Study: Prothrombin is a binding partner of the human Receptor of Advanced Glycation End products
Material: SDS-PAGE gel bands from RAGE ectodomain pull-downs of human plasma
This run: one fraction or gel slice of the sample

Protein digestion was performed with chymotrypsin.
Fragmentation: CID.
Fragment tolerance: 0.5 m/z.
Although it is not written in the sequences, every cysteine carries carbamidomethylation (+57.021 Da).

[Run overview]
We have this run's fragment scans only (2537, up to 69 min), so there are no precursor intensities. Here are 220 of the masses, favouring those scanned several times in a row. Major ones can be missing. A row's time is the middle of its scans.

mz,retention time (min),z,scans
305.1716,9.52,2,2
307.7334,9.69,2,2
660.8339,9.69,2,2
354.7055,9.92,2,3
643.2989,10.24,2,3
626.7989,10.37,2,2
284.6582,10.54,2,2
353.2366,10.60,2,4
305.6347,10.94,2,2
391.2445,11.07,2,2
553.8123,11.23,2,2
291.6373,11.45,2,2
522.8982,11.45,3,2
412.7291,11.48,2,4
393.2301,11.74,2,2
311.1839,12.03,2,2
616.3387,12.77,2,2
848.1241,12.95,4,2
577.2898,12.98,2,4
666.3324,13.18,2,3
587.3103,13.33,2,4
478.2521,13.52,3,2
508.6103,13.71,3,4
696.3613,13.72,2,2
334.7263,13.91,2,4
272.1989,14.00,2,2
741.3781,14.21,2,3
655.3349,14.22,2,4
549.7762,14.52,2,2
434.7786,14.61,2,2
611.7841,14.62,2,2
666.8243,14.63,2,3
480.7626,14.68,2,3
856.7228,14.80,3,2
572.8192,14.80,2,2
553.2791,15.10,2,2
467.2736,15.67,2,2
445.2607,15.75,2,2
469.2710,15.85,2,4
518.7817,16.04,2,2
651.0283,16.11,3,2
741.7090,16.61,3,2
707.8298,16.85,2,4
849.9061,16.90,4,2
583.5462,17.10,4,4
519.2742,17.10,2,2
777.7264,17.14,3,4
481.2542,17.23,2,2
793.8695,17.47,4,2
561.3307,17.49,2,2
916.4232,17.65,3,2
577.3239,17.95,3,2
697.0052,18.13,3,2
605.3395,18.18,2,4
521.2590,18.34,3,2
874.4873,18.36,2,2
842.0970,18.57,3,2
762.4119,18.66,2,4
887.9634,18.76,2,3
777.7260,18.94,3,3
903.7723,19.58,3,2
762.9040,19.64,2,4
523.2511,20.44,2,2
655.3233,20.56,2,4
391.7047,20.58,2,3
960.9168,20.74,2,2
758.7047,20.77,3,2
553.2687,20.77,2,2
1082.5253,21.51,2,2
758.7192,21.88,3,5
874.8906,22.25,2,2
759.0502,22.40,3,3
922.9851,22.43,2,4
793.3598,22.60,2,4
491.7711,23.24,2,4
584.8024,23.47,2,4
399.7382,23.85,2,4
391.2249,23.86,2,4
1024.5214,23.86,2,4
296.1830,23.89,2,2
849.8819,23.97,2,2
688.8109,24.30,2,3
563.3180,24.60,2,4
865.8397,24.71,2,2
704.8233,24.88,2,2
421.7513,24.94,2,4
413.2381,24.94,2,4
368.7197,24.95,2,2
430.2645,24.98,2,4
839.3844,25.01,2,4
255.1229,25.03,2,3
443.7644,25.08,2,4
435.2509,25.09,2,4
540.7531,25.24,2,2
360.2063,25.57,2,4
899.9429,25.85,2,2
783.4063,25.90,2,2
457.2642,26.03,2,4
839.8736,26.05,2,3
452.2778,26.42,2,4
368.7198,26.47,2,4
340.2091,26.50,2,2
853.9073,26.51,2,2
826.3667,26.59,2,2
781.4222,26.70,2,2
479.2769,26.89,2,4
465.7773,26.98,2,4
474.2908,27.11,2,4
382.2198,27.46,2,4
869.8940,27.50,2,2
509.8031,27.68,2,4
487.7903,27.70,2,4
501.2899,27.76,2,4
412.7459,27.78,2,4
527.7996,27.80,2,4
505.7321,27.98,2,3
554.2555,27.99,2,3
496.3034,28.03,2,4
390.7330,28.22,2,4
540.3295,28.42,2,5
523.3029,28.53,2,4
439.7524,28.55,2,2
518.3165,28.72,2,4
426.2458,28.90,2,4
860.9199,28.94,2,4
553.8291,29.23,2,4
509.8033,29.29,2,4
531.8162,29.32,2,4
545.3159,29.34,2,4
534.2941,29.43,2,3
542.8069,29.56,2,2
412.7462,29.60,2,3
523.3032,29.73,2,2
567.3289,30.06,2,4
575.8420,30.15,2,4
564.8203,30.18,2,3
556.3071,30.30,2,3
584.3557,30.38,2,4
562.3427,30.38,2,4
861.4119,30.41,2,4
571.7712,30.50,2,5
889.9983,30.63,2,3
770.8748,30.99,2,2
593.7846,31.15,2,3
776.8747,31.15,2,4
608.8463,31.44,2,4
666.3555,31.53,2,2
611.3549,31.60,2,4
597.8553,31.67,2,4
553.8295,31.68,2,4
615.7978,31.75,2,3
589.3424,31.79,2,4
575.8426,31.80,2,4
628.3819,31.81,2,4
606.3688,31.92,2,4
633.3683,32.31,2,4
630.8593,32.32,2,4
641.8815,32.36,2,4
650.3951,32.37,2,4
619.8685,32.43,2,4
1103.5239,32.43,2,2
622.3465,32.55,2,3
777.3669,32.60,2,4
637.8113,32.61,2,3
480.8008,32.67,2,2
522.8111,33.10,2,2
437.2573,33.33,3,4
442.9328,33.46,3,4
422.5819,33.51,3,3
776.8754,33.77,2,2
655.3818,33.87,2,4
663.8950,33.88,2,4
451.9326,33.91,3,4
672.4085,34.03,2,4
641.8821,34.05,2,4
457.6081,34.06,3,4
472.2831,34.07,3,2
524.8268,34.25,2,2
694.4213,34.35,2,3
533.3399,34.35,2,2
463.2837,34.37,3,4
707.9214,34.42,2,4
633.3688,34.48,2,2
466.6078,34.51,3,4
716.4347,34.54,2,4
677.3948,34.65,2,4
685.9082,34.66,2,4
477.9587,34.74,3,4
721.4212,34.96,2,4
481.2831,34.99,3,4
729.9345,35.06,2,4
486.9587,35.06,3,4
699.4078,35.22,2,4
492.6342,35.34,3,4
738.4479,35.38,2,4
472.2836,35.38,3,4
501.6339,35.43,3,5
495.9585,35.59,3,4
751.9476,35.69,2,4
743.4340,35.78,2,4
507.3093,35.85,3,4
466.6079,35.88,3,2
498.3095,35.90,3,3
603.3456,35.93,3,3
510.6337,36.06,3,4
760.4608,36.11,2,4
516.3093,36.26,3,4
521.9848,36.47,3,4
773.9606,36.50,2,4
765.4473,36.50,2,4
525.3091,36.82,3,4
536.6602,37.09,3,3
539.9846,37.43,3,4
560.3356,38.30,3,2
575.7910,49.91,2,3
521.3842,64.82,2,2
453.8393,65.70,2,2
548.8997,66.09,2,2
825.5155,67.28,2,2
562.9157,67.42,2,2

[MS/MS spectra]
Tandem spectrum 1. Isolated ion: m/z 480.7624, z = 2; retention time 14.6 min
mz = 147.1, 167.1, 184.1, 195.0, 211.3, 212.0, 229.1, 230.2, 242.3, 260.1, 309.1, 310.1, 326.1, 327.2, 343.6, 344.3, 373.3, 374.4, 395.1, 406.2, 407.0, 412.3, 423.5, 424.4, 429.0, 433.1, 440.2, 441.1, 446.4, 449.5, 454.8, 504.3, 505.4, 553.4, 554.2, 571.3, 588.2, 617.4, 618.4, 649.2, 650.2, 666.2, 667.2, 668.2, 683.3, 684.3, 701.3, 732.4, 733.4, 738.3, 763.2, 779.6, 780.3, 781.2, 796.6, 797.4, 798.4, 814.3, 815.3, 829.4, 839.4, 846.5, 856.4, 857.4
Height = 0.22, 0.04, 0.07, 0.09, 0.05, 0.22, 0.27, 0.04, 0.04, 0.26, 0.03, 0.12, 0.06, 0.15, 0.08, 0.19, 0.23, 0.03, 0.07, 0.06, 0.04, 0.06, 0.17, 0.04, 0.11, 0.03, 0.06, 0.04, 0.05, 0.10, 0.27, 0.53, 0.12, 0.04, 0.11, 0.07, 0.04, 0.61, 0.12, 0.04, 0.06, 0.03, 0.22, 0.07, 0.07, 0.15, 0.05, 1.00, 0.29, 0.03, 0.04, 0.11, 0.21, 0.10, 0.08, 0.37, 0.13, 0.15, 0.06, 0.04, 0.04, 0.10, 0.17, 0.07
Assignment: NNDIMLIK
Confidence: near certain, 99%
Peaks accounted for: 147.1 y1 +K, 260.1 y2 +I, 373.3 y3 +L, 504.3 y4 +M, 617.4 y5 +I, 732.4 y6 +D, 846.5 y7 +N, 229.1 b2 +NN, 588.2 b5 +DIM, 701.3 b6 +L, 814.3 b7 +I, 242.3 y2-H2O, 829.4 y7-NH3, 212.0 b2-NH3, 326.1 b3-H2O, 327.2 b3-NH3, 440.2 b4-NH3, 571.3 b5-NH3, 683.3 b6-H2O, 684.3 b6-NH3, 797.4 b7-NH3, 374.4 y3 isotope, 505.4 y4 isotope, 618.4 y5 isotope, 733.4 y6 isotope, 798.4 b7-NH3 isotope, 815.3 b7 isotope

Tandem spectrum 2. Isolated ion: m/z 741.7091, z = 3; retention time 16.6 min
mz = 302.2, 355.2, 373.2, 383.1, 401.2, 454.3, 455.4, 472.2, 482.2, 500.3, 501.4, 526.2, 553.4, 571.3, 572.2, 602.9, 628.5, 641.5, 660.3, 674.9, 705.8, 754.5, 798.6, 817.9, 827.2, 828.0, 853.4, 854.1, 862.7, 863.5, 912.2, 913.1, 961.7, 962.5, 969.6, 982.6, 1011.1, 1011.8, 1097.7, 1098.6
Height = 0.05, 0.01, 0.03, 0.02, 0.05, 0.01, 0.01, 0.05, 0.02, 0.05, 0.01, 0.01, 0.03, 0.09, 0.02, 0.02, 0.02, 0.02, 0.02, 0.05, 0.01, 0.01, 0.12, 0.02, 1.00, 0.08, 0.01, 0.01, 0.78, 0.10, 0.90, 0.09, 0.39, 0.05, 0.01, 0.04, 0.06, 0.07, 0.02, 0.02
Assignment: SDVVVAGEFDQGSSSEKIQKL
Confidence: near certain, 99%
Peaks accounted for: 660.3 y12++, 798.6 y14++ +EF, 827.2 y15++ +G, 862.7 y16++ +A, 912.2 y17++ +V, 961.7 y18++ +V, 1011.1 y19++ +V, 302.2 b3 +SDV, 401.2 b4 +V, 500.3 b5 +V, 571.3 b6 +A, 982.6 b19++, 553.4 b6-H2O, 373.2 a4, 472.2 a5, 572.2 b6 isotope

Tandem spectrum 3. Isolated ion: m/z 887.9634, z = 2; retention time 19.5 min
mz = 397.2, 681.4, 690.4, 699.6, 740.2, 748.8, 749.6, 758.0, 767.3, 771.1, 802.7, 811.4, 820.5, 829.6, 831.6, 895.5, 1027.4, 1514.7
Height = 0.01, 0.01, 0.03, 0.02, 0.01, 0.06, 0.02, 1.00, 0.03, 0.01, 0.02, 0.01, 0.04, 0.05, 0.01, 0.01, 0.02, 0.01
Assignment: IFPPSDEQLKSGTASVV
Confidence: very likely, 90%
Peaks accounted for: 758.0 y15++, 1027.4 b9, 829.6 b16++, 748.8 y15-H2O++, 820.5 b16-H2O++

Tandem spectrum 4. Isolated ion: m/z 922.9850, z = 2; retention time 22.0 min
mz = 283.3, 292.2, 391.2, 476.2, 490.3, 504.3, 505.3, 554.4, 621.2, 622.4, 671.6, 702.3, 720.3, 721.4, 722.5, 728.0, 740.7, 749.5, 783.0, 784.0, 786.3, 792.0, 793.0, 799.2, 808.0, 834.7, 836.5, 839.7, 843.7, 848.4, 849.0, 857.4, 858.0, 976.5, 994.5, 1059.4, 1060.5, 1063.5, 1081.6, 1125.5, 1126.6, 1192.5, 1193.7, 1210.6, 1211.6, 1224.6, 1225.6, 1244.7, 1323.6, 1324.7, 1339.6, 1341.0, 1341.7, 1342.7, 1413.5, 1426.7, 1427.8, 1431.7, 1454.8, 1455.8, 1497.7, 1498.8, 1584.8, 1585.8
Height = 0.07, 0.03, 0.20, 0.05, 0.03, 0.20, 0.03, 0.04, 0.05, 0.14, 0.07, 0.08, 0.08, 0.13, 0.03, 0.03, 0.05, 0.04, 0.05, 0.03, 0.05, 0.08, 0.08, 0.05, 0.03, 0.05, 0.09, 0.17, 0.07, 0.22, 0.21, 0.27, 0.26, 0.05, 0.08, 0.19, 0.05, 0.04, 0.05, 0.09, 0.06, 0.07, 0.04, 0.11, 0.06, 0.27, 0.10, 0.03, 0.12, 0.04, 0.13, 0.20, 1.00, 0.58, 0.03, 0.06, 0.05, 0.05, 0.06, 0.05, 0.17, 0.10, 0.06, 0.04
Assignment: VYQIPGKPEIVDSASEL
Confidence: near certain, 99%
Peaks accounted for: 621.2 y6, 720.3 y7 +V, 1059.4 y10 +PEI, 1244.7 y12 +GK, 1341.7 y13 +P, 1454.8 y14 +I, 728.0 y14++, 792.0 y15++ +Q, 391.2 b3 +VYQ, 504.3 b4 +I, 786.3 b7 +PGK, 1125.5 b10 +PEI, 1224.6 b11 +V, 1339.6 b12 +D, 1426.7 b13 +S, 1497.7 b14 +A, 1584.8 b15 +S, 793.0 b15++, 857.4 b16++ +E, 702.3 y7-H2O, 1323.6 y13-H2O, 994.5 b9-H2O, 848.4 b16-H2O++, 476.2 a4, 505.3 b4 isotope, 1060.5 y10 isotope, 1126.6 b10 isotope, 1225.6 b11 isotope, 1324.7 y13-H2O isotope, 1342.7 y13 isotope, 1427.8 b13 isotope, 1455.8 y14 isotope, 1498.8 b14 isotope, 1585.8 b15 isotope

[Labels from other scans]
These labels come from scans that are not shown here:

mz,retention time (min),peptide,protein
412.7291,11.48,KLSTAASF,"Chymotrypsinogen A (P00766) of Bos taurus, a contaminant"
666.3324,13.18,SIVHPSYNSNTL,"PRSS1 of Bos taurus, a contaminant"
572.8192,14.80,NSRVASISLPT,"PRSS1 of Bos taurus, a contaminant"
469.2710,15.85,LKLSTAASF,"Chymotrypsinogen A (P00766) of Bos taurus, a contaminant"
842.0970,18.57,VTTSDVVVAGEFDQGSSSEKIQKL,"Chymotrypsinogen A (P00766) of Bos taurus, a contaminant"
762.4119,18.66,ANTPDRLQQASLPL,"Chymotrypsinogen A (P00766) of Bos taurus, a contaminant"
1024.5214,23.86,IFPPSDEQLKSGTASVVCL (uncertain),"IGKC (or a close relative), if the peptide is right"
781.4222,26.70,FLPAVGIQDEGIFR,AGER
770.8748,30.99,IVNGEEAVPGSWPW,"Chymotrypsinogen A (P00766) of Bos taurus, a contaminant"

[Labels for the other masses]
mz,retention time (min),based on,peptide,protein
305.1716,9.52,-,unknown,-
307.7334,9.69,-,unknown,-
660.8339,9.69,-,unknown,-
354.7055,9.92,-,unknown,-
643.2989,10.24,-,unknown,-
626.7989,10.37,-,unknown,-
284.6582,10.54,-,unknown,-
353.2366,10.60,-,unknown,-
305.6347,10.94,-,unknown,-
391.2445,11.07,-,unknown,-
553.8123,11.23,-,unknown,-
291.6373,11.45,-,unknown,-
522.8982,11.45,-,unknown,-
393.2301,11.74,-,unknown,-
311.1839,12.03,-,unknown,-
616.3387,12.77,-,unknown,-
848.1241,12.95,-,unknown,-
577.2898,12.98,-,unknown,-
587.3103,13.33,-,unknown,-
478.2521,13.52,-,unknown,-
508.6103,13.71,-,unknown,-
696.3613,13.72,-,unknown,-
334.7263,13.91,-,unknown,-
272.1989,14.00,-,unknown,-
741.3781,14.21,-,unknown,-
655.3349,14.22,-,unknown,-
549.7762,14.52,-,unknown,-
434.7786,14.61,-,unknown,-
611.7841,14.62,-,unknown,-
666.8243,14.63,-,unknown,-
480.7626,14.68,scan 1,NNDIMLIK,"PRSS1 of Bos taurus (or a close relative), a contaminant"
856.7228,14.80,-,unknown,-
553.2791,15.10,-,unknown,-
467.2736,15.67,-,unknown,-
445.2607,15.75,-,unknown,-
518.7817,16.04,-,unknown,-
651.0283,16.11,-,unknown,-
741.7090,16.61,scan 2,SDVVVAGEFDQGSSSEKIQKL,"Chymotrypsinogen A (P00766) of Bos taurus, a contaminant"
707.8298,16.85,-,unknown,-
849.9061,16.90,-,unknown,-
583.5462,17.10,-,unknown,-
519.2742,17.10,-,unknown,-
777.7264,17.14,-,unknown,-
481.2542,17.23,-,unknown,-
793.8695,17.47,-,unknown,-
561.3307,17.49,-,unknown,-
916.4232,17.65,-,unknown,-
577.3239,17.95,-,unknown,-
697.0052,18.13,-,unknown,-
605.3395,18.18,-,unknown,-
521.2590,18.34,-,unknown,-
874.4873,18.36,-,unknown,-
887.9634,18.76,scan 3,IFPPSDEQLKSGTASVV,IGKC (or a close relative)
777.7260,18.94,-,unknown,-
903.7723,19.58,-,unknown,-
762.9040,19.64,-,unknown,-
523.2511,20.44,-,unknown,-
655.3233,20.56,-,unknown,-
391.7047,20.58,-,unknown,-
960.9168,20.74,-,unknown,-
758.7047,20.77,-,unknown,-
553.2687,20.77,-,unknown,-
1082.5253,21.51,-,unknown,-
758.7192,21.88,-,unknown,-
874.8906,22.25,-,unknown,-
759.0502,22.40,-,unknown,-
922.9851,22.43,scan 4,VYQIPGKPEIVDSASEL,AGER
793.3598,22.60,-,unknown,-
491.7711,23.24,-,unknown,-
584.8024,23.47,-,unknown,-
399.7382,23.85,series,"probably an ethoxylated polymer, one of a series with steps of C2H4O",-
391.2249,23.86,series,"probably an ethoxylated polymer, one of a series with steps of C2H4O",-
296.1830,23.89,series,"probably an ethoxylated polymer, one of a series with steps of C2H4O",-
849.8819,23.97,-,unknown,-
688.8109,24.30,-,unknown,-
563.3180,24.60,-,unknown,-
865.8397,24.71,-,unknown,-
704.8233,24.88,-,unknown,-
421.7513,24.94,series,"probably an ethoxylated polymer, one of a series with steps of C2H4O",-
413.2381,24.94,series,"probably an ethoxylated polymer, one of a series with steps of C2H4O",-
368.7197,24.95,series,"probably an ethoxylated polymer, one of a series with steps of C2H4O",-
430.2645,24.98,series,"probably an ethoxylated polymer, one of a series with steps of C2H4O",-
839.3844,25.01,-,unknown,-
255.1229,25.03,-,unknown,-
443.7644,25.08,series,"probably an ethoxylated polymer, one of a series with steps of C2H4O",-
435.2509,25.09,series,"probably an ethoxylated polymer, one of a series with steps of C2H4O",-
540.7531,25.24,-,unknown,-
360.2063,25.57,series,"probably an ethoxylated polymer, one of a series with steps of C2H4O",-
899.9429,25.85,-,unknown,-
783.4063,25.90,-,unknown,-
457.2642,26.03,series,"probably an ethoxylated polymer, one of a series with steps of C2H4O",-
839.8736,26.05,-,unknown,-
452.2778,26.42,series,"probably an ethoxylated polymer, one of a series with steps of C2H4O",-
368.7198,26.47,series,"probably an ethoxylated polymer, one of a series with steps of C2H4O",-
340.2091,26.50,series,"probably an ethoxylated polymer, one of a series with steps of C2H4O",-
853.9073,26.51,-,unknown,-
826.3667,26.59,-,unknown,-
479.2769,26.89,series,"probably an ethoxylated polymer, one of a series with steps of C2H4O",-
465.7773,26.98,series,"probably an ethoxylated polymer, one of a series with steps of C2H4O",-
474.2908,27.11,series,"probably an ethoxylated polymer, one of a series with steps of C2H4O",-
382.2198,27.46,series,"probably an ethoxylated polymer, one of a series with steps of C2H4O",-
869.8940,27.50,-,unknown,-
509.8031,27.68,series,"probably an ethoxylated polymer, one of a series with steps of C2H4O",-
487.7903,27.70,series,"probably an ethoxylated polymer, one of a series with steps of C2H4O",-
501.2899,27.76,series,"probably an ethoxylated polymer, one of a series with steps of C2H4O",-
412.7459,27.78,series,"probably an ethoxylated polymer, one of a series with steps of C2H4O",-
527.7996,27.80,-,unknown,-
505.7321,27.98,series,"probably an ethoxylated polymer, one of a series with steps of C2H4O",-
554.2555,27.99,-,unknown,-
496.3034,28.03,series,"probably an ethoxylated polymer, one of a series with steps of C2H4O",-
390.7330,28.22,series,"probably an ethoxylated polymer, one of a series with steps of C2H4O",-
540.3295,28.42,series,"probably an ethoxylated polymer, one of a series with steps of C2H4O",-
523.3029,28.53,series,"probably an ethoxylated polymer, one of a series with steps of C2H4O",-
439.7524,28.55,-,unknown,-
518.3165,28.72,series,"probably an ethoxylated polymer, one of a series with steps of C2H4O",-
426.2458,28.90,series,"probably an ethoxylated polymer, one of a series with steps of C2H4O",-
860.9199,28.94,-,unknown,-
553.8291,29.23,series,"probably an ethoxylated polymer, one of a series with steps of C2H4O",-
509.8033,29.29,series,"probably an ethoxylated polymer, one of a series with steps of C2H4O",-
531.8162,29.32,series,"probably an ethoxylated polymer, one of a series with steps of C2H4O",-
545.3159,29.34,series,"probably an ethoxylated polymer, one of a series with steps of C2H4O",-
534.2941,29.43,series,"probably an ethoxylated polymer, one of a series with steps of C2H4O",-
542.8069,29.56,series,"probably an ethoxylated polymer, one of a series with steps of C2H4O",-
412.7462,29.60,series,"probably an ethoxylated polymer, one of a series with steps of C2H4O",-
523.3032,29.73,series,"probably an ethoxylated polymer, one of a series with steps of C2H4O",-
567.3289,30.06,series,"probably an ethoxylated polymer, one of a series with steps of C2H4O",-
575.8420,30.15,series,"probably an ethoxylated polymer, one of a series with steps of C2H4O",-
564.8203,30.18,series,"probably an ethoxylated polymer, one of a series with steps of C2H4O",-
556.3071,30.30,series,"probably an ethoxylated polymer, one of a series with steps of C2H4O",-
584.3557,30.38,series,"probably an ethoxylated polymer, one of a series with steps of C2H4O",-
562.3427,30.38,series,"probably an ethoxylated polymer, one of a series with steps of C2H4O",-
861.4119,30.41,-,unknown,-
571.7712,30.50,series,"probably an ethoxylated polymer, one of a series with steps of C2H4O",-
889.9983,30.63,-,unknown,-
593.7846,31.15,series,"probably an ethoxylated polymer, one of a series with steps of C2H4O",-
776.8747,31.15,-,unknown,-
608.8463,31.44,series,"probably an ethoxylated polymer, one of a series with steps of C2H4O",-
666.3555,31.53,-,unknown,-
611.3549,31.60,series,"probably an ethoxylated polymer, one of a series with steps of C2H4O",-
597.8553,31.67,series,"probably an ethoxylated polymer, one of a series with steps of C2H4O",-
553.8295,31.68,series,"probably an ethoxylated polymer, one of a series with steps of C2H4O",-
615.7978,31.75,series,"probably an ethoxylated polymer, one of a series with steps of C2H4O",-
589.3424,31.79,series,"probably an ethoxylated polymer, one of a series with steps of C2H4O",-
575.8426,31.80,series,"probably an ethoxylated polymer, one of a series with steps of C2H4O",-
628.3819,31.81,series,"probably an ethoxylated polymer, one of a series with steps of C2H4O",-
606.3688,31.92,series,"probably an ethoxylated polymer, one of a series with steps of C2H4O",-
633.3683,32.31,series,"probably an ethoxylated polymer, one of a series with steps of C2H4O",-
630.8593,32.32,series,"probably an ethoxylated polymer, one of a series with steps of C2H4O",-
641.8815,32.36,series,"probably an ethoxylated polymer, one of a series with steps of C2H4O",-
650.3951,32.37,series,"probably an ethoxylated polymer, one of a series with steps of C2H4O",-
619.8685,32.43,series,"probably an ethoxylated polymer, one of a series with steps of C2H4O",-
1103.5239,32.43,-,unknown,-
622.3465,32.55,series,"probably an ethoxylated polymer, one of a series with steps of C2H4O",-
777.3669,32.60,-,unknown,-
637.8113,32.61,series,"probably an ethoxylated polymer, one of a series with steps of C2H4O",-
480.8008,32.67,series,"probably an ethoxylated polymer, one of a series with steps of C2H4O",-
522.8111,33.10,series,"probably an ethoxylated polymer, one of a series with steps of C2H4O",-
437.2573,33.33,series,"probably an ethoxylated polymer, one of a series with steps of C2H4O",-
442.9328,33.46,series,"probably an ethoxylated polymer, one of a series with steps of C2H4O",-
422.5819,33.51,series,"probably an ethoxylated polymer, one of a series with steps of C2H4O",-
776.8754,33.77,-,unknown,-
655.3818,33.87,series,"probably an ethoxylated polymer, one of a series with steps of C2H4O",-
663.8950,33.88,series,"probably an ethoxylated polymer, one of a series with steps of C2H4O",-
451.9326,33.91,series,"probably an ethoxylated polymer, one of a series with steps of C2H4O",-
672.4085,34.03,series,"probably an ethoxylated polymer, one of a series with steps of C2H4O",-
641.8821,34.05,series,"probably an ethoxylated polymer, one of a series with steps of C2H4O",-
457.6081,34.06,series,"probably an ethoxylated polymer, one of a series with steps of C2H4O",-
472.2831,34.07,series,"probably an ethoxylated polymer, one of a series with steps of C2H4O",-
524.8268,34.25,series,"probably an ethoxylated polymer, one of a series with steps of C2H4O",-
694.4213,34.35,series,"probably an ethoxylated polymer, one of a series with steps of C2H4O",-
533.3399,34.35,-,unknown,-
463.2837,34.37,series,"probably an ethoxylated polymer, one of a series with steps of C2H4O",-
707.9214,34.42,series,"probably an ethoxylated polymer, one of a series with steps of C2H4O",-
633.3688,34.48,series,"probably an ethoxylated polymer, one of a series with steps of C2H4O",-
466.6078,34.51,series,"probably an ethoxylated polymer, one of a series with steps of C2H4O",-
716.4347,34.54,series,"probably an ethoxylated polymer, one of a series with steps of C2H4O",-
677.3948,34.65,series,"probably an ethoxylated polymer, one of a series with steps of C2H4O",-
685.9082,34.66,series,"probably an ethoxylated polymer, one of a series with steps of C2H4O",-
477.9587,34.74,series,"probably an ethoxylated polymer, one of a series with steps of C2H4O",-
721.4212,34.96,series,"probably an ethoxylated polymer, one of a series with steps of C2H4O",-
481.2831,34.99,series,"probably an ethoxylated polymer, one of a series with steps of C2H4O",-
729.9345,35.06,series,"probably an ethoxylated polymer, one of a series with steps of C2H4O",-
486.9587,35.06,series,"probably an ethoxylated polymer, one of a series with steps of C2H4O",-
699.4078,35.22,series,"probably an ethoxylated polymer, one of a series with steps of C2H4O",-
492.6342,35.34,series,"probably an ethoxylated polymer, one of a series with steps of C2H4O",-
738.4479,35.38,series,"probably an ethoxylated polymer, one of a series with steps of C2H4O",-
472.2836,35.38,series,"probably an ethoxylated polymer, one of a series with steps of C2H4O",-
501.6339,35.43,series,"probably an ethoxylated polymer, one of a series with steps of C2H4O",-
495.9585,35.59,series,"probably an ethoxylated polymer, one of a series with steps of C2H4O",-
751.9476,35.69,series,"probably an ethoxylated polymer, one of a series with steps of C2H4O",-
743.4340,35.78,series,"probably an ethoxylated polymer, one of a series with steps of C2H4O",-
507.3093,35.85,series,"probably an ethoxylated polymer, one of a series with steps of C2H4O",-
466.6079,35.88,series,"probably an ethoxylated polymer, one of a series with steps of C2H4O",-
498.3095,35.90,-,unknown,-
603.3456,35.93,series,"probably an ethoxylated polymer, one of a series with steps of C2H4O",-
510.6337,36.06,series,"probably an ethoxylated polymer, one of a series with steps of C2H4O",-
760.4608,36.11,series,"probably an ethoxylated polymer, one of a series with steps of C2H4O",-
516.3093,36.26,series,"probably an ethoxylated polymer, one of a series with steps of C2H4O",-
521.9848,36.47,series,"probably an ethoxylated polymer, one of a series with steps of C2H4O",-
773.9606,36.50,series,"probably an ethoxylated polymer, one of a series with steps of C2H4O",-
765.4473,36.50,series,"probably an ethoxylated polymer, one of a series with steps of C2H4O",-
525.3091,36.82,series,"probably an ethoxylated polymer, one of a series with steps of C2H4O",-
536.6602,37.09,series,"probably an ethoxylated polymer, one of a series with steps of C2H4O",-
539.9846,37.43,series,"probably an ethoxylated polymer, one of a series with steps of C2H4O",-
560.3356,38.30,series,"probably an ethoxylated polymer, one of a series with steps of C2H4O",-
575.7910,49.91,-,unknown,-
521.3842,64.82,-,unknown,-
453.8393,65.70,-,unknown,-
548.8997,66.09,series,"probably an ethoxylated polymer, one of a series with steps of C2H4O",-
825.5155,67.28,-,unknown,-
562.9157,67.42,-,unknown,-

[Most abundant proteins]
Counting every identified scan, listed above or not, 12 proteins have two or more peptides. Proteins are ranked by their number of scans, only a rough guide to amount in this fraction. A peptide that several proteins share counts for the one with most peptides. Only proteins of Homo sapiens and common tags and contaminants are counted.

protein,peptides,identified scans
"Chymotrypsinogen A (P00766, Bos taurus), a common contaminant",35,71
"Serine protease 1 (PRSS1, P00760, Bos taurus), a common contaminant",33,66
"Streptavidin (P22629, Streptomyces avidinii), a common contaminant",17,40
"Immunoglobulin kappa constant (IGKC, P01834)",16,32
"Advanced glycosylation end product-specific receptor (AGER, Q15109)",13,27
"Complement C4-A (C4A, P0C0L4)",10,20
"Immunoglobulin kappa variable 3D-20 (IGKV3D-20, A0A0C4DH25) (or a close relative)",4,8
"C-reactive protein (CRP, P02741)",4,8
"Keratin, type II cytoskeletal 1 (KRT1, P04264), a common contaminant",4,6
Immunoglobulin lambda-1 light chain (P0DOX8) (or a close relative),3,3
"Immunoglobulin lambda variable 1-47 (IGLV1-47, P01700)",2,2
"Keratin, type I cytoskeletal 10 (KRT10, P13645), a common contaminant",2,2